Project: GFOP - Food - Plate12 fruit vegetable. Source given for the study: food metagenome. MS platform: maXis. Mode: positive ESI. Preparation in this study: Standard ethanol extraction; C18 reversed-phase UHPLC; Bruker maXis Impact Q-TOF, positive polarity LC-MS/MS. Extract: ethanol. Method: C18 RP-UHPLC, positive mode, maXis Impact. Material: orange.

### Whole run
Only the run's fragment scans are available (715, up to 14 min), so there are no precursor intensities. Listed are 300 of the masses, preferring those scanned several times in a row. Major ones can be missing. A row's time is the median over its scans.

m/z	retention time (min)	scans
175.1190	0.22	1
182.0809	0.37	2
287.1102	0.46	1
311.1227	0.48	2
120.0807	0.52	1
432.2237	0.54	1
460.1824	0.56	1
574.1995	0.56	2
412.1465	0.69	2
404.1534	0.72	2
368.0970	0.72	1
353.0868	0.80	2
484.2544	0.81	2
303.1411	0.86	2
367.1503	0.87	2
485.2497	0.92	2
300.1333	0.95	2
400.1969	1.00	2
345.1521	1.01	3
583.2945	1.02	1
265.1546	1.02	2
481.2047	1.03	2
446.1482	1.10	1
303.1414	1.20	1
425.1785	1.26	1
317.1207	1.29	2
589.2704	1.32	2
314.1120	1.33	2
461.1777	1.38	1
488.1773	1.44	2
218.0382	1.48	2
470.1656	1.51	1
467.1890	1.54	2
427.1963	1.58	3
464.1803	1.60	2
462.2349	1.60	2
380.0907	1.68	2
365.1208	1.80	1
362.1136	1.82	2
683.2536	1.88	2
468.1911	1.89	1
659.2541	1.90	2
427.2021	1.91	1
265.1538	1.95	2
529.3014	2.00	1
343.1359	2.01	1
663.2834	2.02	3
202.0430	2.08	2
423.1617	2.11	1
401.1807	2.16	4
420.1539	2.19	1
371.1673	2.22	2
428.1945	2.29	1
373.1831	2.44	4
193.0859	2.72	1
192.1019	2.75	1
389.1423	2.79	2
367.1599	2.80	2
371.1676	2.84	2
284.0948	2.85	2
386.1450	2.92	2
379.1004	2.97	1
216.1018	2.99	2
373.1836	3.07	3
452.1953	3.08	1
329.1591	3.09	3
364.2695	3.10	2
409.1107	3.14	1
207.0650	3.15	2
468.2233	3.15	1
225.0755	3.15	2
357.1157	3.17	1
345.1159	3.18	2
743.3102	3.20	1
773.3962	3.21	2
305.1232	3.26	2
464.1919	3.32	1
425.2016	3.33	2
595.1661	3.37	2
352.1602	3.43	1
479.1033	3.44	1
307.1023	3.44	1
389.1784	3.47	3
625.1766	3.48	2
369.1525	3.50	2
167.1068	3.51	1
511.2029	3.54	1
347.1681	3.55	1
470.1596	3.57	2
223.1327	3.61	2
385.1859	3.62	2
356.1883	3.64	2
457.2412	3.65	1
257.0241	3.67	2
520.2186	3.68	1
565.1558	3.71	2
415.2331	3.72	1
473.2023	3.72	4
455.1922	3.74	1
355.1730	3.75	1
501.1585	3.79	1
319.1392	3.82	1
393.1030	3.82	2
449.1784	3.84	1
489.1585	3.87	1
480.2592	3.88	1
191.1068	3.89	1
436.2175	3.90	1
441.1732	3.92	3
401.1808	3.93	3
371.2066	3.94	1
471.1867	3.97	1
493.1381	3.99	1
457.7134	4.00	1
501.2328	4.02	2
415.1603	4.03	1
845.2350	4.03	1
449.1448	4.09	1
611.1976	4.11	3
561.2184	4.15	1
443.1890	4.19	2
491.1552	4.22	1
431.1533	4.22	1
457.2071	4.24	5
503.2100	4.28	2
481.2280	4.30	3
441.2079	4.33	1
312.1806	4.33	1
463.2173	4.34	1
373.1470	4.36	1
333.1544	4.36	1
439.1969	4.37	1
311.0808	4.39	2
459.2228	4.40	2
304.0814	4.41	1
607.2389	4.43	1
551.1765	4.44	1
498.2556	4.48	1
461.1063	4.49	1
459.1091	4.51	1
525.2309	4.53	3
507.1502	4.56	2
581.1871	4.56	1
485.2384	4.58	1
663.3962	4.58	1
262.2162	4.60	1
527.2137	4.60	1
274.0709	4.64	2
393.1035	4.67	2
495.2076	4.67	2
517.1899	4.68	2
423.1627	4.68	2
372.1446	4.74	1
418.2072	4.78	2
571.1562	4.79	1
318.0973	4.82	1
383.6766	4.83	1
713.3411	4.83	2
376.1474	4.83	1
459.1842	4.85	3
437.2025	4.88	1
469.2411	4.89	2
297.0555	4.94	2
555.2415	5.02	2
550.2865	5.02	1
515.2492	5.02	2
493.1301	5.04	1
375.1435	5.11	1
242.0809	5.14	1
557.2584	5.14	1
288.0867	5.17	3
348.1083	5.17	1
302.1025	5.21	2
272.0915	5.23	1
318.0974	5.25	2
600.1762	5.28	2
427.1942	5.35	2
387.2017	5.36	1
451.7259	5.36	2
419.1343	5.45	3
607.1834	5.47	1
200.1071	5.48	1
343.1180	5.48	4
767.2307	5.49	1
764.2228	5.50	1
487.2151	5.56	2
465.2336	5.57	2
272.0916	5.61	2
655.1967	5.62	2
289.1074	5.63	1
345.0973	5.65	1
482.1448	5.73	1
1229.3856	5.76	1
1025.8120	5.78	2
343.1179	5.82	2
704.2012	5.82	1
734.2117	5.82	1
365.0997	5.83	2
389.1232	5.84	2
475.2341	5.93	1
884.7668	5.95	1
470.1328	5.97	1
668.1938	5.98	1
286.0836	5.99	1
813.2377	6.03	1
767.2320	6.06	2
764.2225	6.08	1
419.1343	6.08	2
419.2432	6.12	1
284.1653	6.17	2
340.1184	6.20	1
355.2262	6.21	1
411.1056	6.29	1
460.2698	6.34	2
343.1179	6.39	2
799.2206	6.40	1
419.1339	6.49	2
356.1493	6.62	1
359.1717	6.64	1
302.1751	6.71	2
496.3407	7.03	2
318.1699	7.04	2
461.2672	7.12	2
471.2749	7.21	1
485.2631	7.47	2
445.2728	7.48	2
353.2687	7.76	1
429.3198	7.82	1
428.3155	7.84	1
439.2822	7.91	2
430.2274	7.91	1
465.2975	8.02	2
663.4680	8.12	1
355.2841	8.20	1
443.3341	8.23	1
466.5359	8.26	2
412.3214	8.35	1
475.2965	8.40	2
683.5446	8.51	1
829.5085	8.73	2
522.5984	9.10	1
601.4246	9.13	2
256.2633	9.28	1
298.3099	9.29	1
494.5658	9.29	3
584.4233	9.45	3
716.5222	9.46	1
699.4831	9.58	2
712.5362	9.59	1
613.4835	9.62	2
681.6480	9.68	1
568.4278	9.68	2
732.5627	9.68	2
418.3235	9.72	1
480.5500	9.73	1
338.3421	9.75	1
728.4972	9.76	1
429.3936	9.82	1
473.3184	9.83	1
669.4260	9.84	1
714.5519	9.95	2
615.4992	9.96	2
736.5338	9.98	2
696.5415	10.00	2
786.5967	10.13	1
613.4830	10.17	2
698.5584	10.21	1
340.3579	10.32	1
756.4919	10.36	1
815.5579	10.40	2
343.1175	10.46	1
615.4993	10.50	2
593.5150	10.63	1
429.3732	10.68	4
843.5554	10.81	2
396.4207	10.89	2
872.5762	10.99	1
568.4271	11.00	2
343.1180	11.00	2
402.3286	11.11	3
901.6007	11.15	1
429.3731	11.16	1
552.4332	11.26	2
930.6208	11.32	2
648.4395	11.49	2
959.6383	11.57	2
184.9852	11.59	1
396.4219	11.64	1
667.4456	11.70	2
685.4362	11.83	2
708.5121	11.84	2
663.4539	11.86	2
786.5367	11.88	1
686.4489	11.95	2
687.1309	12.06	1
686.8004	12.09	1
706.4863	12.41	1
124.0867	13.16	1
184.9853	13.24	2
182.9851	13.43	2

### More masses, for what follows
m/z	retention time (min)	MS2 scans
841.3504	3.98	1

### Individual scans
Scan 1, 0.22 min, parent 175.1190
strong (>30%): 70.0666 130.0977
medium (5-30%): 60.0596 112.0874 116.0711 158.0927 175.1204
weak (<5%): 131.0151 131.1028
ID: Arginine, C6H14N4O2, [M+H]+, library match (level 2). SMILES N=C(N)NCCCC(N)C(=O)O. Belongs to Organic acids and derivatives / Carboxylic acids and derivatives.
Annotated peaks: 175.1204 precursor; 158.0927 C6H12N3O2+ loss of NH3; 130.0977 C5H12N3O+ loss of CH3NO; 116.0711 C5H10NO2+ (piece *CCCC(N)C(=O)O); 112.0874 C5H10N3+ loss of CH5NO2

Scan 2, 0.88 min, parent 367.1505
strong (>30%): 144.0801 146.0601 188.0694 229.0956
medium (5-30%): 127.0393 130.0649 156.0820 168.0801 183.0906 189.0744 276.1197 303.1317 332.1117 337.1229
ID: Tentatively 1-beta-D-Glucopyranosyl-L-tryptophan, NC(Cc1cn(C2OC(CO)C(O)C(O)C2O)c2ccccc12)C(=O)O (C17H22N2O7, [M+H]+). Class: Nucleoside and nucleotide analogues.
Annotated peaks: 332.1117 C17H18NO6+ loss of H2O + NH3; 303.1317 C13H21NO7+•; 183.0906 C12H11N2+; 168.0801 C12H10N+; 146.0601 C9H8NO+; 144.0801 C10H10N+; 130.0649 C9H8N+; 127.0393 C6H7O3+
Candidates for C17H22N2O7 [M+H]+, with the chance of each: 1-beta-D-Glucopyranosyl-L-tryptophan, NC(Cc1cn(C2OC(CO)C(O)C(O)C2O)c2ccccc12)C(=O)O: 69%; Tryptophan 2-C-mannoside, NC(Cc1c(C2OC(CO)C(O)C(O)C2O)[nH]c2ccccc12)C(=O)O: 9%; something else: 22%

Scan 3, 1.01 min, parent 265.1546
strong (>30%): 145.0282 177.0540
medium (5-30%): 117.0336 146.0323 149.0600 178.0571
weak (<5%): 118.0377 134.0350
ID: Neutral formula C14H20N2O3 ([M+H]+); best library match Feruloylputrescine, SMILES COc1cc(C=CC(=O)NCCCCN)ccc1O. (Phenylpropanoids and polyketides > Cinnamic acids and derivatives).
Annotated peaks: 177.0540 C10H9O3+ feruloyl acylium; 149.0600 C9H9O2+ (piece *C=Cc1ccc(O)c(OC)c1); 145.0282 C9H5O2+; 117.0336 C8H5O+

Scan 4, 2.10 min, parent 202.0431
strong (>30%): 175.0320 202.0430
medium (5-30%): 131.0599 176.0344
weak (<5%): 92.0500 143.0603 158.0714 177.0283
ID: Neutral formula C10H7N3S ([M+H]+); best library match Thiabendazole, SMILES c1ccc2[nH]c(-c3cscn3)nc2c1. Belongs to Organoheterocyclic compounds / Benzimidazoles.
Annotated peaks: 202.0430 precursor; 175.0320 C9H7N2S+ loss of HCN; 158.0714 C9H8N3+ loss of CS; 143.0603 C9H7N2+ loss of CHNS; 131.0599 C8H7N2+ loss of C2HNS; 92.0500 C6H6N+

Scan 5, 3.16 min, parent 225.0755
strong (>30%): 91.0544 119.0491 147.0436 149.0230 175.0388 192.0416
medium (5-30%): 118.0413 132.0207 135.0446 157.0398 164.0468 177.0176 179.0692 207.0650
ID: Neutral formula C11H12O5 ([M+H]+); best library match Sinapic acid, SMILES COc1cc(C=CC(=O)O)cc(OC)c1O. Compound class: Phenylpropanoids and polyketides / Cinnamic acids and derivatives.
Annotated peaks: 207.0650 C11H11O4+ loss of H2O; 192.0416 C10H8O4+•; 177.0176 C9H5O4+; 175.0388 C10H7O3+; 164.0468 C9H8O3+•; 149.0230 C8H5O3+ loss of C3H8O2; 147.0436 C9H7O2+ coumaroyl acylium; 135.0446 C8H7O2+ loss of C3H6O3; 119.0491 C8H7O+; 118.0413 C8H6O+•; 91.0544 C7H7+ benzyl/tropylium

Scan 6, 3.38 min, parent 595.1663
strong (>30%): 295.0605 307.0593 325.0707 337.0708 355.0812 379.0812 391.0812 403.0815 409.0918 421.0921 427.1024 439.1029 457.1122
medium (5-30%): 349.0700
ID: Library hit: Vicenin 2; C27H30O15; [M+H]+; O=c1cc(-c2ccc(O)cc2)oc2c(C3OC(CO)C(O)C(O)C3O)c(O)c(C3OC(CO)C(O)C(O)C3O)c(O)c12. Ambiguous: 5,7-dihydroxy-3-(4-hydroxyphenyl)-6,8-bis[3,4,5-trihydroxy-6-(hydroxymethyl)oxan-2-yl]chromen-4-one (O=c1c(-c2ccc(O)cc2)coc2c(C3OC(CO)C(O)C(O)C3O)c(O)c(C3OC(CO)C(O)C(O)C3O)c(O)c12) fits too. (Phenylpropanoids and polyketides / Flavonoids).
Annotated peaks: 457.1122 C23H21O10+; 427.1024 C22H19O9+; 355.0812 C19H15O7+; 337.0708 C19H13O6+; 325.0707 C18H13O6+; 307.0593 C18H11O5+; 295.0605 C17H11O5+

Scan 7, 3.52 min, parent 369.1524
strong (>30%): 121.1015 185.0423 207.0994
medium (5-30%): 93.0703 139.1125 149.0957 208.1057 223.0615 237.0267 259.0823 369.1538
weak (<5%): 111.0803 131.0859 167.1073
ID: Level 3: C16H26O8 | [M+Na]+ | [(2S,3R,4S,5S,6R)-3,4,5-trihydroxy-6-(hydroxymethyl)oxan-2-yl] (2E,6E)-8-hydroxy-2,6-dimethylocta-2,6-dienoate or isomer | CC(=CCCC(C)=CCO)C(=O)OC1OC(CO)C(O)C(O)C1O. Compound class: Lipids and lipid-like molecules > Prenol lipids.
Annotated peaks: 369.1538 precursor; 207.0994 C10H16NaO3+; 185.0423 C6H10NaO5+; 139.1125 C9H15O+; 121.1015 C9H13+; 93.0703 C7H9+

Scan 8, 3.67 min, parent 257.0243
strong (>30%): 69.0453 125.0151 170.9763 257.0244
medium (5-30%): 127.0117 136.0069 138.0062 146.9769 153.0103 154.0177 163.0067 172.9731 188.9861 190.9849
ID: Tentatively 1-(2,4-dichlorophenyl)-2-imidazol-1-ylethanol, OC(Cn1ccnc1)c1ccc(Cl)cc1Cl (C11H10Cl2N2O, [M+H]+). Class: Benzene and substituted derivatives.
Annotated peaks: 257.0244 precursor; 188.9861 C8H7Cl2O+ loss of C3H4N2; 170.9763 C8H5Cl2+ loss of C3H6N2O; 153.0103 C8H6ClO+; 146.9769 C6H5Cl2+; 136.0069 C8H5Cl+•; 125.0151 C7H6Cl+; 69.0453 C3H5N2+
Candidates for C11H10Cl2N2O [M+H]+, with the chance of each: 1-(2,4-dichlorophenyl)-2-imidazol-1-ylethanol, OC(Cn1ccnc1)c1ccc(Cl)cc1Cl: 68%; something else: 32%

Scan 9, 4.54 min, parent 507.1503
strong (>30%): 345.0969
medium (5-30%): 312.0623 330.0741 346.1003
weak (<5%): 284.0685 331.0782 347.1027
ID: [M+H]+ of C24H26O12; a weak lead is COc1cc(-c2cc(=O)c3c(O)c(OC)c(OC)cc3o2)ccc1OC1OC(CO)C(O)C(O)C1O or something close to it. Class: Flavonoids.
Annotated peaks: 345.0969 C18H17O7+; 330.0741 C17H14O7+•

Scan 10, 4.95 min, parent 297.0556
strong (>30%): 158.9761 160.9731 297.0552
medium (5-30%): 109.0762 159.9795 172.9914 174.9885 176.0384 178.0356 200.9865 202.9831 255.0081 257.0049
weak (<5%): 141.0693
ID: imazalil, C14H14Cl2N2O, [M+H]+, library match (level 2). SMILES C=CCOC(Cn1ccnc1)c1ccc(Cl)cc1Cl. Compound class: Benzenoids > Benzene and substituted derivatives.
Annotated peaks: 297.0552 precursor; 255.0081 C11H9Cl2N2O+ loss of C3H6; 200.9865 C9H7Cl2O+ loss of C5H8N2; 176.0384 C11H9Cl+•; 172.9914 C8H7Cl2+; 158.9761 C7H5Cl2+; 141.0693 C11H9+; 109.0762 C6H9N2+

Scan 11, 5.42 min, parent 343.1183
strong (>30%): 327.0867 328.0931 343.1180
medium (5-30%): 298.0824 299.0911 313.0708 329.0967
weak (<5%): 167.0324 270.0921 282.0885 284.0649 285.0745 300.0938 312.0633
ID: Putatively 5,7,3',4'-Tetramethoxyflavone (C19H18O6, [M+H]+): COc1cc(OC)c2c(=O)cc(-c3ccc(OC)c(OC)c3)oc2c1. Compound class: Flavonoids.
Annotated peaks: 343.1180 precursor; 328.0931 C18H16O6+•; 327.0867 C18H15O6+ loss of CH4; 313.0708 C17H13O6+ loss of C2H6; 299.0911 C17H15O5+ loss of C2H4O; 298.0824 C17H14O5+•

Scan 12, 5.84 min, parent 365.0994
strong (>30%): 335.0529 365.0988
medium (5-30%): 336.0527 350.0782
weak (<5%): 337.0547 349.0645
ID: [M+Na]+ of C19H18O6: Scutellarein tetramethyl ether, COc1ccc(-c2cc(=O)c3c(OC)c(OC)c(OC)cc3o2)cc1, or an isomer much like it. Class: Flavonoids. Another ion of the same compound would help confirm this.
Annotated peaks: 365.0988 precursor; 335.0529 C17H12NaO6+ loss of C2H6

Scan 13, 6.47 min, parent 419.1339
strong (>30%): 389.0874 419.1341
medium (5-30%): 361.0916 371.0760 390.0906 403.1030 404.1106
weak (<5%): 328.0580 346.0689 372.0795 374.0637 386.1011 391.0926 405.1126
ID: [M+H]+ of C21H22O9; a weak lead is 7-Hydroxy-3,3',4',5,6,8-hexamethoxyflavone, COc1ccc(-c2oc3c(OC)c(O)c(OC)c(OC)c3c(=O)c2OC)cc1OC or something close to it. Class: Flavonoids.
Annotated peaks: 419.1341 precursor; 404.1106 C20H20O9+•; 403.1030 C20H19O9+ loss of CH4; 389.0874 C19H17O9+ loss of C2H6; 371.0760 C19H15O8+; 361.0916 C18H17O8+ loss of C3H6O

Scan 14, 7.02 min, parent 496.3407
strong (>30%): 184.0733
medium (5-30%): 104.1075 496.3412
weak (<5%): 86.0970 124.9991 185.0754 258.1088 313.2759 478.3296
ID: [M+H]+ of LPC 16:0, C24H50NO7P (rule-based lipid annotation). Branching and the place of the chain on the backbone are not determined.
Annotated peaks: 496.3412 precursor; 478.3296 C24H49NO6P+ loss of H2O; 184.0733 C5H15NO4P+; 124.9991 C2H6O4P+; 104.1075 C5H14NO+; 86.0970 C5H12N+

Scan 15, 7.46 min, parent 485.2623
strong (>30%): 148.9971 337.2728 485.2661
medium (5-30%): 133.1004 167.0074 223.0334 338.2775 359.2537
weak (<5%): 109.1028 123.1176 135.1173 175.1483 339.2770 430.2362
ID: [M+Na]+ of C23H43O7P; a weak lead is CCCCCC=CCC=CCCCCCCCC(=O)OCC(O)COP(=O)(O)OCC or something close to it. Class: Glycerophospholipids.
Annotated peaks: 485.2661 precursor; 337.2728 C21H37O3+; 223.0334 C5H13NaO6P+; 167.0074 C2H9NaO5P+; 148.9971 C2H7NaO4P+; 133.1004 C10H13+; 123.1176 C9H15+
Candidates for C23H43O7P [M+Na]+, with the chance of each: CCCCCC=CCC=CCCCCCCCC(=O)OCC(O)COP(=O)(O)OCC: 35%; CCCCCC=CCC=CCCCCCCCC(=O)OCC(O)COP(=O)(OC)OC (in silico): 7%; something else: 58%

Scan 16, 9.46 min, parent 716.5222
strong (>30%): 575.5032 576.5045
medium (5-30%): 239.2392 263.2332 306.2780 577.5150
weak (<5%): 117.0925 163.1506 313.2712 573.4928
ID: PE 34:2, C39H74NO8P, [M+H]+; phosphatidylethanolamine by its class-specific fragments.
Annotated peaks: 575.5032 C37H67O4+; 306.2780 C20H36NO+

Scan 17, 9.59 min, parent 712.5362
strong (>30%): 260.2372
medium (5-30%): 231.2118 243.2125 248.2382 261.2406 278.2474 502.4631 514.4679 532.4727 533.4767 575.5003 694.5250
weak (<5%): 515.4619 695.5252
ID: A weak lead: HexCer 34:3;O3, C40H73NO9, [M+H]+.
Annotated peaks: 694.5250 C40H72NO8+ loss of H2O; 533.4767 C31H65O6+; 532.4727 C34H62NO3+; 515.4619 C38H59+; 502.4631 C33H60NO2+; 278.2474 C18H32NO+; 260.2372 C18H30N+; 248.2382 C17H30N+

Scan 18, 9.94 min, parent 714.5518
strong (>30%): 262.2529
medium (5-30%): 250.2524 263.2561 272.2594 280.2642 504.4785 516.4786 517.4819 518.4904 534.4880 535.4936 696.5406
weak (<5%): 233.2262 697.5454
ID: A weak lead: HexCer 34:2;O3, C40H75NO9, [M+H]+.
Annotated peaks: 696.5406 C40H74NO8+ loss of H2O; 534.4880 C34H64NO3+; 516.4786 C34H62NO2+; 504.4785 C33H62NO2+; 280.2642 C18H34NO+; 272.2594 C16H34NO2+; 262.2529 C18H32N+; 250.2524 C17H32N+; 233.2262 C17H29+

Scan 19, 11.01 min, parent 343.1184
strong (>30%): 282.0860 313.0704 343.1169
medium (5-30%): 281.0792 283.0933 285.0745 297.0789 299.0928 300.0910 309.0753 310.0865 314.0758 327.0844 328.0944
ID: Putatively zapotin (C19H18O6, [M+H]+): c1(-c2c(OC)cccc2OC)cc(=O)c2c(OC)c(OC)ccc2o1 The spectrum does not separate it from Scutellarein tetramethyl ether (COc1ccc(-c2cc(=O)c3c(OC)c(OC)c(OC)cc3o2)cc1). (Phenylpropanoids and polyketides > Flavonoids).
Annotated peaks: 343.1169 precursor; 328.0944 C18H16O6+•; 313.0704 C17H13O6+ loss of C2H6; 309.0753 C18H13O5+

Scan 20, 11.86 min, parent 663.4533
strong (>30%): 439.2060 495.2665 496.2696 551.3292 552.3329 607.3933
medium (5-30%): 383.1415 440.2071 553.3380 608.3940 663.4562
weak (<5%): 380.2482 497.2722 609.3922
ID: [M+H]+ of Tris(2,4-di-tert-butylphenyl)phosphate (C42H63O4P); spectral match. CC(C)(C)c1ccc(OP(=O)(Oc2ccc(C(C)(C)C)cc2C(C)(C)C)Oc2ccc(C(C)(C)C)cc2C(C)(C)C)c(C(C)(C)C)c1. Belongs to Organic acids and derivatives > Organic phosphoric acids and derivatives.
Annotated peaks: 663.4562 precursor; 607.3933 C38H56O4P+ loss of C4H8; 551.3292 C34H48O4P+; 495.2665 C30H40O4P+; 383.1415 C22H24O4P+

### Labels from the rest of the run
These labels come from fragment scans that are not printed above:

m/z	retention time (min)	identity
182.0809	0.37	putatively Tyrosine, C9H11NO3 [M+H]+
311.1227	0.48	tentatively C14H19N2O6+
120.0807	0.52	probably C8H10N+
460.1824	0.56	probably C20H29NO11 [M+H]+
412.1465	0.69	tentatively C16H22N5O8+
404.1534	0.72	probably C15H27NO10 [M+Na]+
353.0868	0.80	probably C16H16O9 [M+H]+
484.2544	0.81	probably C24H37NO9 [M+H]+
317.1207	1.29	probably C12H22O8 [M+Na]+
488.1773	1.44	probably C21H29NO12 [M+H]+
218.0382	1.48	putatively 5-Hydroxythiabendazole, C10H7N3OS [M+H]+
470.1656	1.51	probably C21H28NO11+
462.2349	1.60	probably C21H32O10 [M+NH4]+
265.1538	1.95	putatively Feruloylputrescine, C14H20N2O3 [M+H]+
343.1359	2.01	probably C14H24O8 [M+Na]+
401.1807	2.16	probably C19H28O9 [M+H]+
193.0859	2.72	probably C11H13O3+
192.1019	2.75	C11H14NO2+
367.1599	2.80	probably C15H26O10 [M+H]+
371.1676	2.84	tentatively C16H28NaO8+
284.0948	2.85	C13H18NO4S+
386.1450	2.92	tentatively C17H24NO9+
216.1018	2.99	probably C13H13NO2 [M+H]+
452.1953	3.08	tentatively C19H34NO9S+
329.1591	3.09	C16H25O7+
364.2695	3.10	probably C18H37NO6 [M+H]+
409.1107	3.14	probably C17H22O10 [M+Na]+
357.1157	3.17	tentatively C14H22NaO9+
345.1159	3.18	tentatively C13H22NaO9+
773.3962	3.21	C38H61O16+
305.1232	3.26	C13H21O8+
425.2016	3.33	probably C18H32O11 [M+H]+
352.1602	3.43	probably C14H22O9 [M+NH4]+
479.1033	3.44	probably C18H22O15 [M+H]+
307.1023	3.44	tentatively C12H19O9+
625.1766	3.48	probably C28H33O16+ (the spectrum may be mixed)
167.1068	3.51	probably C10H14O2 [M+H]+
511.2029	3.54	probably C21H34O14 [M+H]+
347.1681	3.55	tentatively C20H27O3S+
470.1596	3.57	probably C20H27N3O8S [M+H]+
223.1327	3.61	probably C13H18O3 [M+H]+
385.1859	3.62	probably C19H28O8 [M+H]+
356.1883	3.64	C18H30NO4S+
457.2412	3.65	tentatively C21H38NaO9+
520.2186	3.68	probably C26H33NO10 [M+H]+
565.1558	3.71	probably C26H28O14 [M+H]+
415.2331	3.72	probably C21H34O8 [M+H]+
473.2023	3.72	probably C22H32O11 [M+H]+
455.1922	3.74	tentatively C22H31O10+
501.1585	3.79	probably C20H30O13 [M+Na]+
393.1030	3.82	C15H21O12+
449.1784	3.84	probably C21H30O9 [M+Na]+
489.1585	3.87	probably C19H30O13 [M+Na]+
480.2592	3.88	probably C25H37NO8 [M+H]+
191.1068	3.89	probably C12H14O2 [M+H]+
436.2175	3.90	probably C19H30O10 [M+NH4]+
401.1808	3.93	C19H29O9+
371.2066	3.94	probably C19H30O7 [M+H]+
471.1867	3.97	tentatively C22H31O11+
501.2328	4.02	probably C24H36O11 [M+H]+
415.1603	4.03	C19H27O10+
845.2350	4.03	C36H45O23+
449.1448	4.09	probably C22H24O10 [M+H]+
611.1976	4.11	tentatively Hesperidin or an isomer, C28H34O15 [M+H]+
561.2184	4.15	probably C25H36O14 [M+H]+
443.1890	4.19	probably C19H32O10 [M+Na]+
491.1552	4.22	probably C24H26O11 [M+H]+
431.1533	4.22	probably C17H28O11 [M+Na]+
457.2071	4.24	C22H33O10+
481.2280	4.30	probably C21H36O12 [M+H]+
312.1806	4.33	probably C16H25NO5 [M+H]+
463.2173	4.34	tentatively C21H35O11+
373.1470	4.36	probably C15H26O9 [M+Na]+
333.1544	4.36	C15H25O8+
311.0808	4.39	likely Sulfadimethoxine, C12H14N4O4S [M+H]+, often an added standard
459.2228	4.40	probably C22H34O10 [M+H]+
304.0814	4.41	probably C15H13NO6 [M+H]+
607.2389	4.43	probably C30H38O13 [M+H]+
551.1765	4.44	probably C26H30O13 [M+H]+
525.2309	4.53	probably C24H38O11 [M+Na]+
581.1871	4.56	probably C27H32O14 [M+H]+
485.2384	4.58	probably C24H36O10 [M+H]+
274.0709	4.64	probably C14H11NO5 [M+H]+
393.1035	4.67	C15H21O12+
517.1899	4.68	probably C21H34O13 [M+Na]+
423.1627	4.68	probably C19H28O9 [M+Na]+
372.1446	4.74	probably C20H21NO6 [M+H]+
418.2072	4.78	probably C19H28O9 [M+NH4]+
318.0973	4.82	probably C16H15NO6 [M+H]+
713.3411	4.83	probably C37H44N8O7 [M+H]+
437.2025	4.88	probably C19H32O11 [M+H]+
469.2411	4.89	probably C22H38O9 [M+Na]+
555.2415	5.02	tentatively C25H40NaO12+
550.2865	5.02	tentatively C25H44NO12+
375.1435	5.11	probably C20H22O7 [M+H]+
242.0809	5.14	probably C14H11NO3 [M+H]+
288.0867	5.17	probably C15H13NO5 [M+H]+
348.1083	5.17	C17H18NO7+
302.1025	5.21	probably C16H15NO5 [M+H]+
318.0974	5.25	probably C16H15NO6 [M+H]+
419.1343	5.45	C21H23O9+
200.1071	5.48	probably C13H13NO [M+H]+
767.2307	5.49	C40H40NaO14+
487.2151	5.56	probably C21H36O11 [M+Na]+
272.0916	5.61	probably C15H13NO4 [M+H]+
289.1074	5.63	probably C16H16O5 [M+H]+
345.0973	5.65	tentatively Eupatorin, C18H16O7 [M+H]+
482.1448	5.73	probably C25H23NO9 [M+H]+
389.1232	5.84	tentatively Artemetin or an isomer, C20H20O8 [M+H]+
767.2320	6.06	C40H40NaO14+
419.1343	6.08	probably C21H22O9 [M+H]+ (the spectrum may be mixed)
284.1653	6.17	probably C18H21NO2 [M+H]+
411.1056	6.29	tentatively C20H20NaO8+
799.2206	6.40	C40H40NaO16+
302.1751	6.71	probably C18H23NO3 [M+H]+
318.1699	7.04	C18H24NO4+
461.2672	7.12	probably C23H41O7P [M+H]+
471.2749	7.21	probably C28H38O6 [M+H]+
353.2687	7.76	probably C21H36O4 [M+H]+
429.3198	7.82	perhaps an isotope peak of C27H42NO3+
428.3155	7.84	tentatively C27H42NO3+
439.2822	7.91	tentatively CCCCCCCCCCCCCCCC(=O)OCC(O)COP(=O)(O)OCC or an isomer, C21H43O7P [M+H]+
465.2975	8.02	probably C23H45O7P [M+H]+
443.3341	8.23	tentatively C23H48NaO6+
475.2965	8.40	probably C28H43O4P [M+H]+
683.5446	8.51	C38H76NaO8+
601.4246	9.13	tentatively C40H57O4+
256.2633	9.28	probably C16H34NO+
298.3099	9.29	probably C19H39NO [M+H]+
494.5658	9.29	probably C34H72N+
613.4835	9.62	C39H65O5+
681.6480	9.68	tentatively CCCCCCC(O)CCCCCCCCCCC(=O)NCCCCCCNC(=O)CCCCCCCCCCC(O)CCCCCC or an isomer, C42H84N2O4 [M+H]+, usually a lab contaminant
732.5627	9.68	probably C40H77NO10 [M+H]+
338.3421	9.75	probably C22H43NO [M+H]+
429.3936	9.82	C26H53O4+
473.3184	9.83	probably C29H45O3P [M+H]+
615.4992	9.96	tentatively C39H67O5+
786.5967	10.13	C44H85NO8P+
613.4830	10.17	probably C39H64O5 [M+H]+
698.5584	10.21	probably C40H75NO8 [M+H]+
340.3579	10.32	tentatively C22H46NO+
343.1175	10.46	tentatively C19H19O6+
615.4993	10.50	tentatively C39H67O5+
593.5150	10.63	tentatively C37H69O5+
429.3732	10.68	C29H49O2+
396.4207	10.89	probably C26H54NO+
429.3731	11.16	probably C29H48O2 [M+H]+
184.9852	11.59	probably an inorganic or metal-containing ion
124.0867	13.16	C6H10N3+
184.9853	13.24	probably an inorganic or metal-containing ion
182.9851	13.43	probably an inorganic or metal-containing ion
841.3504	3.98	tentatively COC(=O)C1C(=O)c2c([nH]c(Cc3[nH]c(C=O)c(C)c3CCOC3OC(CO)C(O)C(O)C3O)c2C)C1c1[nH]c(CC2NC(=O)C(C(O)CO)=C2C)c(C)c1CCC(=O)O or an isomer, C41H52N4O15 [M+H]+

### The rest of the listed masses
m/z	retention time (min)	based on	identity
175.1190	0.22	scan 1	putatively Arginine, C6H14N4O2 [M+H]+
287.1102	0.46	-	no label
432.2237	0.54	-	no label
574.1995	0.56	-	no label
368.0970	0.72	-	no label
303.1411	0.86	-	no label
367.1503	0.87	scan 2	tentatively 1-beta-D-Glucopyranosyl-L-tryptophan, C17H22N2O7 [M+H]+
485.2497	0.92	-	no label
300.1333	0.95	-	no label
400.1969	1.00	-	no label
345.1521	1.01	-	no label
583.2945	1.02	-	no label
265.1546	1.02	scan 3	putatively Feruloylputrescine, C14H20N2O3 [M+H]+
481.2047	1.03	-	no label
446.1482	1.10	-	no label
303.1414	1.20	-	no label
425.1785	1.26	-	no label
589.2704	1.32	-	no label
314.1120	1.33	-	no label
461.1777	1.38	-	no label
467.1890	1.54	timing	probably [M+Na]+ of the molecule that gives 462.2349 (C21H32O10)
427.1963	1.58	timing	probably [M+H-H2O]+ of the molecule that gives 462.2349 (C21H32O10)
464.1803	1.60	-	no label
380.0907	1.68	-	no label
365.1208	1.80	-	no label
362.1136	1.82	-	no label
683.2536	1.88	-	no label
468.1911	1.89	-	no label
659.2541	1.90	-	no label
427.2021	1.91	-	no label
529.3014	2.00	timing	probably [2M+H]+ of the molecule that gives 265.1538 (putatively Feruloylputrescine)
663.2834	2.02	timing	probably [2M+Na]+ of the molecule that gives 343.1359 (C14H24O8)
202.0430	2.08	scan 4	putatively Thiabendazole, C10H7N3S [M+H]+
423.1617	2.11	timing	probably [M+Na]+ of the molecule that gives 401.1807 (C19H28O9)
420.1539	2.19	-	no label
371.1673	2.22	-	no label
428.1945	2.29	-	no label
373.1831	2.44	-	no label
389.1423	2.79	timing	probably [M+Na]+ of the molecule that gives 367.1599 (C15H26O10)
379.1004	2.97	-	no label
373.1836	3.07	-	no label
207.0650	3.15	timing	probably [M+H-H2O]+ of the molecule that gives 225.0755 (putatively Sinapic acid)
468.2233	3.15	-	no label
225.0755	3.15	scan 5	putatively Sinapic acid, C11H12O5 [M+H]+
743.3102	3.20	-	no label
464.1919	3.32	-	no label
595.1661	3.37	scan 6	putatively Vicenin 2 or an isomer, C27H30O15 [M+H]+
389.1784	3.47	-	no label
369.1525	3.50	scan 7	tentatively [(2S,3R,4S,5S,6R)-3,4,5-trihydroxy-6-(hydroxymethyl)oxan-2-yl] (2E,6E)-8-hydroxy-2,6-dimethylocta-2,6-dienoate or an isomer, C16H26O8 [M+Na]+
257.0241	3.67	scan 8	tentatively 1-(2,4-dichlorophenyl)-2-imidazol-1-ylethanol, C11H10Cl2N2O [M+H]+
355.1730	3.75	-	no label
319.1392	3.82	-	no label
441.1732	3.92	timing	probably [M+Na]+ of the molecule that gives 436.2175 (C19H30O10)
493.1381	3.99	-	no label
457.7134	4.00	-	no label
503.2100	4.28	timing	probably [M+Na]+ of the molecule that gives 481.2280 (C21H36O12)
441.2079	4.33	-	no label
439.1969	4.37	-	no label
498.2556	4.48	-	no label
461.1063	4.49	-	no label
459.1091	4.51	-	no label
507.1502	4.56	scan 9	tentatively COc1cc(-c2cc(=O)c3c(O)c(OC)c(OC)cc3o2)ccc1OC1OC(CO)C(O)C(O)C1O or an isomer, C24H26O12 [M+H]+
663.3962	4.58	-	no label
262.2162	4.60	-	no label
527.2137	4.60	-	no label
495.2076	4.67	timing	probably [M+H]+ of the molecule that gives 517.1899 (C21H34O13)
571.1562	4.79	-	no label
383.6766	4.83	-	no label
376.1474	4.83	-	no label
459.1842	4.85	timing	probably [M+Na]+ of the molecule that gives 437.2025 (C19H32O11)
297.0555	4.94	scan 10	putatively imazalil, C14H14Cl2N2O [M+H]+
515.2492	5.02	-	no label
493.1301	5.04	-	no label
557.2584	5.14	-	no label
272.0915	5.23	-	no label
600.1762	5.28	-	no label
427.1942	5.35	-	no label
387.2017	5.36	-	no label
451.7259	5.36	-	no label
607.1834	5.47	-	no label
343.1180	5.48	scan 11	putatively 5,7,3',4'-Tetramethoxyflavone, C19H18O6 [M+H]+
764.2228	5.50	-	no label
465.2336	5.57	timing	probably [M+H]+ of the molecule that gives 487.2151 (C21H36O11)
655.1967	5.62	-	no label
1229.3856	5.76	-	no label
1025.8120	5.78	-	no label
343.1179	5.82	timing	probably [M+H]+ of the molecule that gives 365.0997 (likely Scutellarein tetramethyl ether or an isomer)
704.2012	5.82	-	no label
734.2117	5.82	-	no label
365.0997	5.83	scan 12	likely Scutellarein tetramethyl ether or an isomer, C19H18O6 [M+Na]+
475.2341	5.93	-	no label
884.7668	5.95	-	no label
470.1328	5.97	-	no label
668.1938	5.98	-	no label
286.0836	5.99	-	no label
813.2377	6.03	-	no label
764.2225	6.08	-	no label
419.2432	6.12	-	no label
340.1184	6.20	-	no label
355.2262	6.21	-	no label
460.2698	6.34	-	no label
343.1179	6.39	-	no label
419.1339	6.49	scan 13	tentatively 7-Hydroxy-3,3',4',5,6,8-hexamethoxyflavone or an isomer, C21H22O9 [M+H]+
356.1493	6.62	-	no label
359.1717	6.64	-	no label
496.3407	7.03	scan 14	LPC 16:0, C24H50NO7P [M+H]+
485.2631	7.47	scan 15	tentatively CCCCCC=CCC=CCCCCCCCC(=O)OCC(O)COP(=O)(O)OCC or an isomer, C23H43O7P [M+Na]+
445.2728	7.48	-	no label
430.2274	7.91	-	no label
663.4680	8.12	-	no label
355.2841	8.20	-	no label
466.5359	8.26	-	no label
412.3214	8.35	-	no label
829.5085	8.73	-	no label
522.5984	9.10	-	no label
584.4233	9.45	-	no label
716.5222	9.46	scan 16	PE 34:2, C39H74NO8P [M+H]+
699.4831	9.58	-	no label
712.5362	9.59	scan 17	tentatively HexCer 34:3;O3, C40H73NO9 [M+H]+
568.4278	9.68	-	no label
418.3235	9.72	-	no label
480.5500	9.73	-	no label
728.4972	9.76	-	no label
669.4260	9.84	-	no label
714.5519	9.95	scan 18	tentatively HexCer 34:2;O3, C40H75NO9 [M+H]+
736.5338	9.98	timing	probably [M+Na]+ of the molecule that gives 714.5519 (tentatively HexCer 34:2;O3)
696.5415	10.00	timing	probably [M+H-H2O]+ of the molecule that gives 714.5519 (tentatively HexCer 34:2;O3)
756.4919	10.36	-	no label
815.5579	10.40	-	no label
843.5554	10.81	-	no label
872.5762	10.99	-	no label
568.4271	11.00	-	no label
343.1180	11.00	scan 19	putatively zapotin or an isomer, C19H18O6 [M+H]+
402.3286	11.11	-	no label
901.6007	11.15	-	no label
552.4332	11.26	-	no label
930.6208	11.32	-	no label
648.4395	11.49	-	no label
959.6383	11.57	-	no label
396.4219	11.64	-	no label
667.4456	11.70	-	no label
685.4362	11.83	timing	probably [M+Na]+ of the molecule that gives 663.4539 (putatively Tris(2,4-di-tert-butylphenyl)phosphate), usually a lab contaminant
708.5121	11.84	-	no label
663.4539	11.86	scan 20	putatively Tris(2,4-di-tert-butylphenyl)phosphate, C42H63O4P [M+H]+, usually a lab contaminant
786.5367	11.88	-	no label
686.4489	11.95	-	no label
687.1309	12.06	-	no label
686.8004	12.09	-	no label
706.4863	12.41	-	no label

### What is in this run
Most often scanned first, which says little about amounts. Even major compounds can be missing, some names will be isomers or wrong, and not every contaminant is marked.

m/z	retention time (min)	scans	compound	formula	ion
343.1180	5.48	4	putatively 5,7,3',4'-Tetramethoxyflavone	C19H18O6	[M+H]+
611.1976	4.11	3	tentatively Hesperidin or an isomer	C28H34O15	[M+H]+
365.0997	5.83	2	likely Scutellarein tetramethyl ether or an isomer	C19H18O6	[M+Na]+
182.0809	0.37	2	putatively Tyrosine	C9H11NO3	[M+H]+
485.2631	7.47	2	tentatively CCCCCC=CCC=CCCCCCCCC(=O)OCC(O)COP(=O)(O)OCC or an isomer	C23H43O7P	[M+Na]+
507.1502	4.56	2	tentatively COc1cc(-c2cc(=O)c3c(O)c(OC)c(OC)cc3o2)ccc1OC1OC(CO)C(O)C(O)C1O or an isomer	C24H26O12	[M+H]+
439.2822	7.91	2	tentatively CCCCCCCCCCCCCCCC(=O)OCC(O)COP(=O)(O)OCC or an isomer	C21H43O7P	[M+H]+
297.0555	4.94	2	putatively imazalil	C14H14Cl2N2O	[M+H]+
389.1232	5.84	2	tentatively Artemetin or an isomer	C20H20O8	[M+H]+
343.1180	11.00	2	putatively zapotin or an isomer	C19H18O6	[M+H]+
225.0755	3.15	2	putatively Sinapic acid	C11H12O5	[M+H]+
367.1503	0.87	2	tentatively 1-beta-D-Glucopyranosyl-L-tryptophan	C17H22N2O7	[M+H]+
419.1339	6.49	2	tentatively 7-Hydroxy-3,3',4',5,6,8-hexamethoxyflavone or an isomer	C21H22O9	[M+H]+
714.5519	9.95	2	tentatively HexCer 34:2;O3	C40H75NO9	[M+H]+
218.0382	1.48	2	putatively 5-Hydroxythiabendazole	C10H7N3OS	[M+H]+
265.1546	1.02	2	putatively Feruloylputrescine	C14H20N2O3	[M+H]+
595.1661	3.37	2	putatively Vicenin 2 or an isomer	C27H30O15	[M+H]+
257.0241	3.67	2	tentatively 1-(2,4-dichlorophenyl)-2-imidazol-1-ylethanol	C11H10Cl2N2O	[M+H]+
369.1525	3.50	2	tentatively [(2S,3R,4S,5S,6R)-3,4,5-trihydroxy-6-(hydroxymethyl)oxan-2-yl] (2E,6E)-8-hydroxy-2,6-dimethylocta-2,6-dienoate or an isomer	C16H26O8	[M+Na]+
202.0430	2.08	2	putatively Thiabendazole	C10H7N3S	[M+H]+
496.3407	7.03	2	LPC 16:0	C24H50NO7P	[M+H]+
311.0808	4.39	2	likely Sulfadimethoxine, often an added standard	C12H14N4O4S	[M+H]+
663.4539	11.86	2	putatively Tris(2,4-di-tert-butylphenyl)phosphate, usually a lab contaminant	C42H63O4P	[M+H]+
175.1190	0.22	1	putatively Arginine	C6H14N4O2	[M+H]+
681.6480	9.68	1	tentatively CCCCCCC(O)CCCCCCCCCCC(=O)NCCCCCCNC(=O)CCCCCCCCCCC(O)CCCCCC or an isomer, usually a lab contaminant	C42H84N2O4	[M+H]+
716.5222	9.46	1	PE 34:2	C39H74NO8P	[M+H]+
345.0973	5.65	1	tentatively Eupatorin	C18H16O7	[M+H]+
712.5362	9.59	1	tentatively HexCer 34:3;O3	C40H73NO9	[M+H]+
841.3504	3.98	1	tentatively COC(=O)C1C(=O)c2c([nH]c(Cc3[nH]c(C=O)c(C)c3CCOC3OC(CO)C(O)C(O)C3O)c2C)C1c1[nH]c(CC2NC(=O)C(C(O)CO)=C2C)c(C)c1CCC(=O)O or an isomer	C41H52N4O15	[M+H]+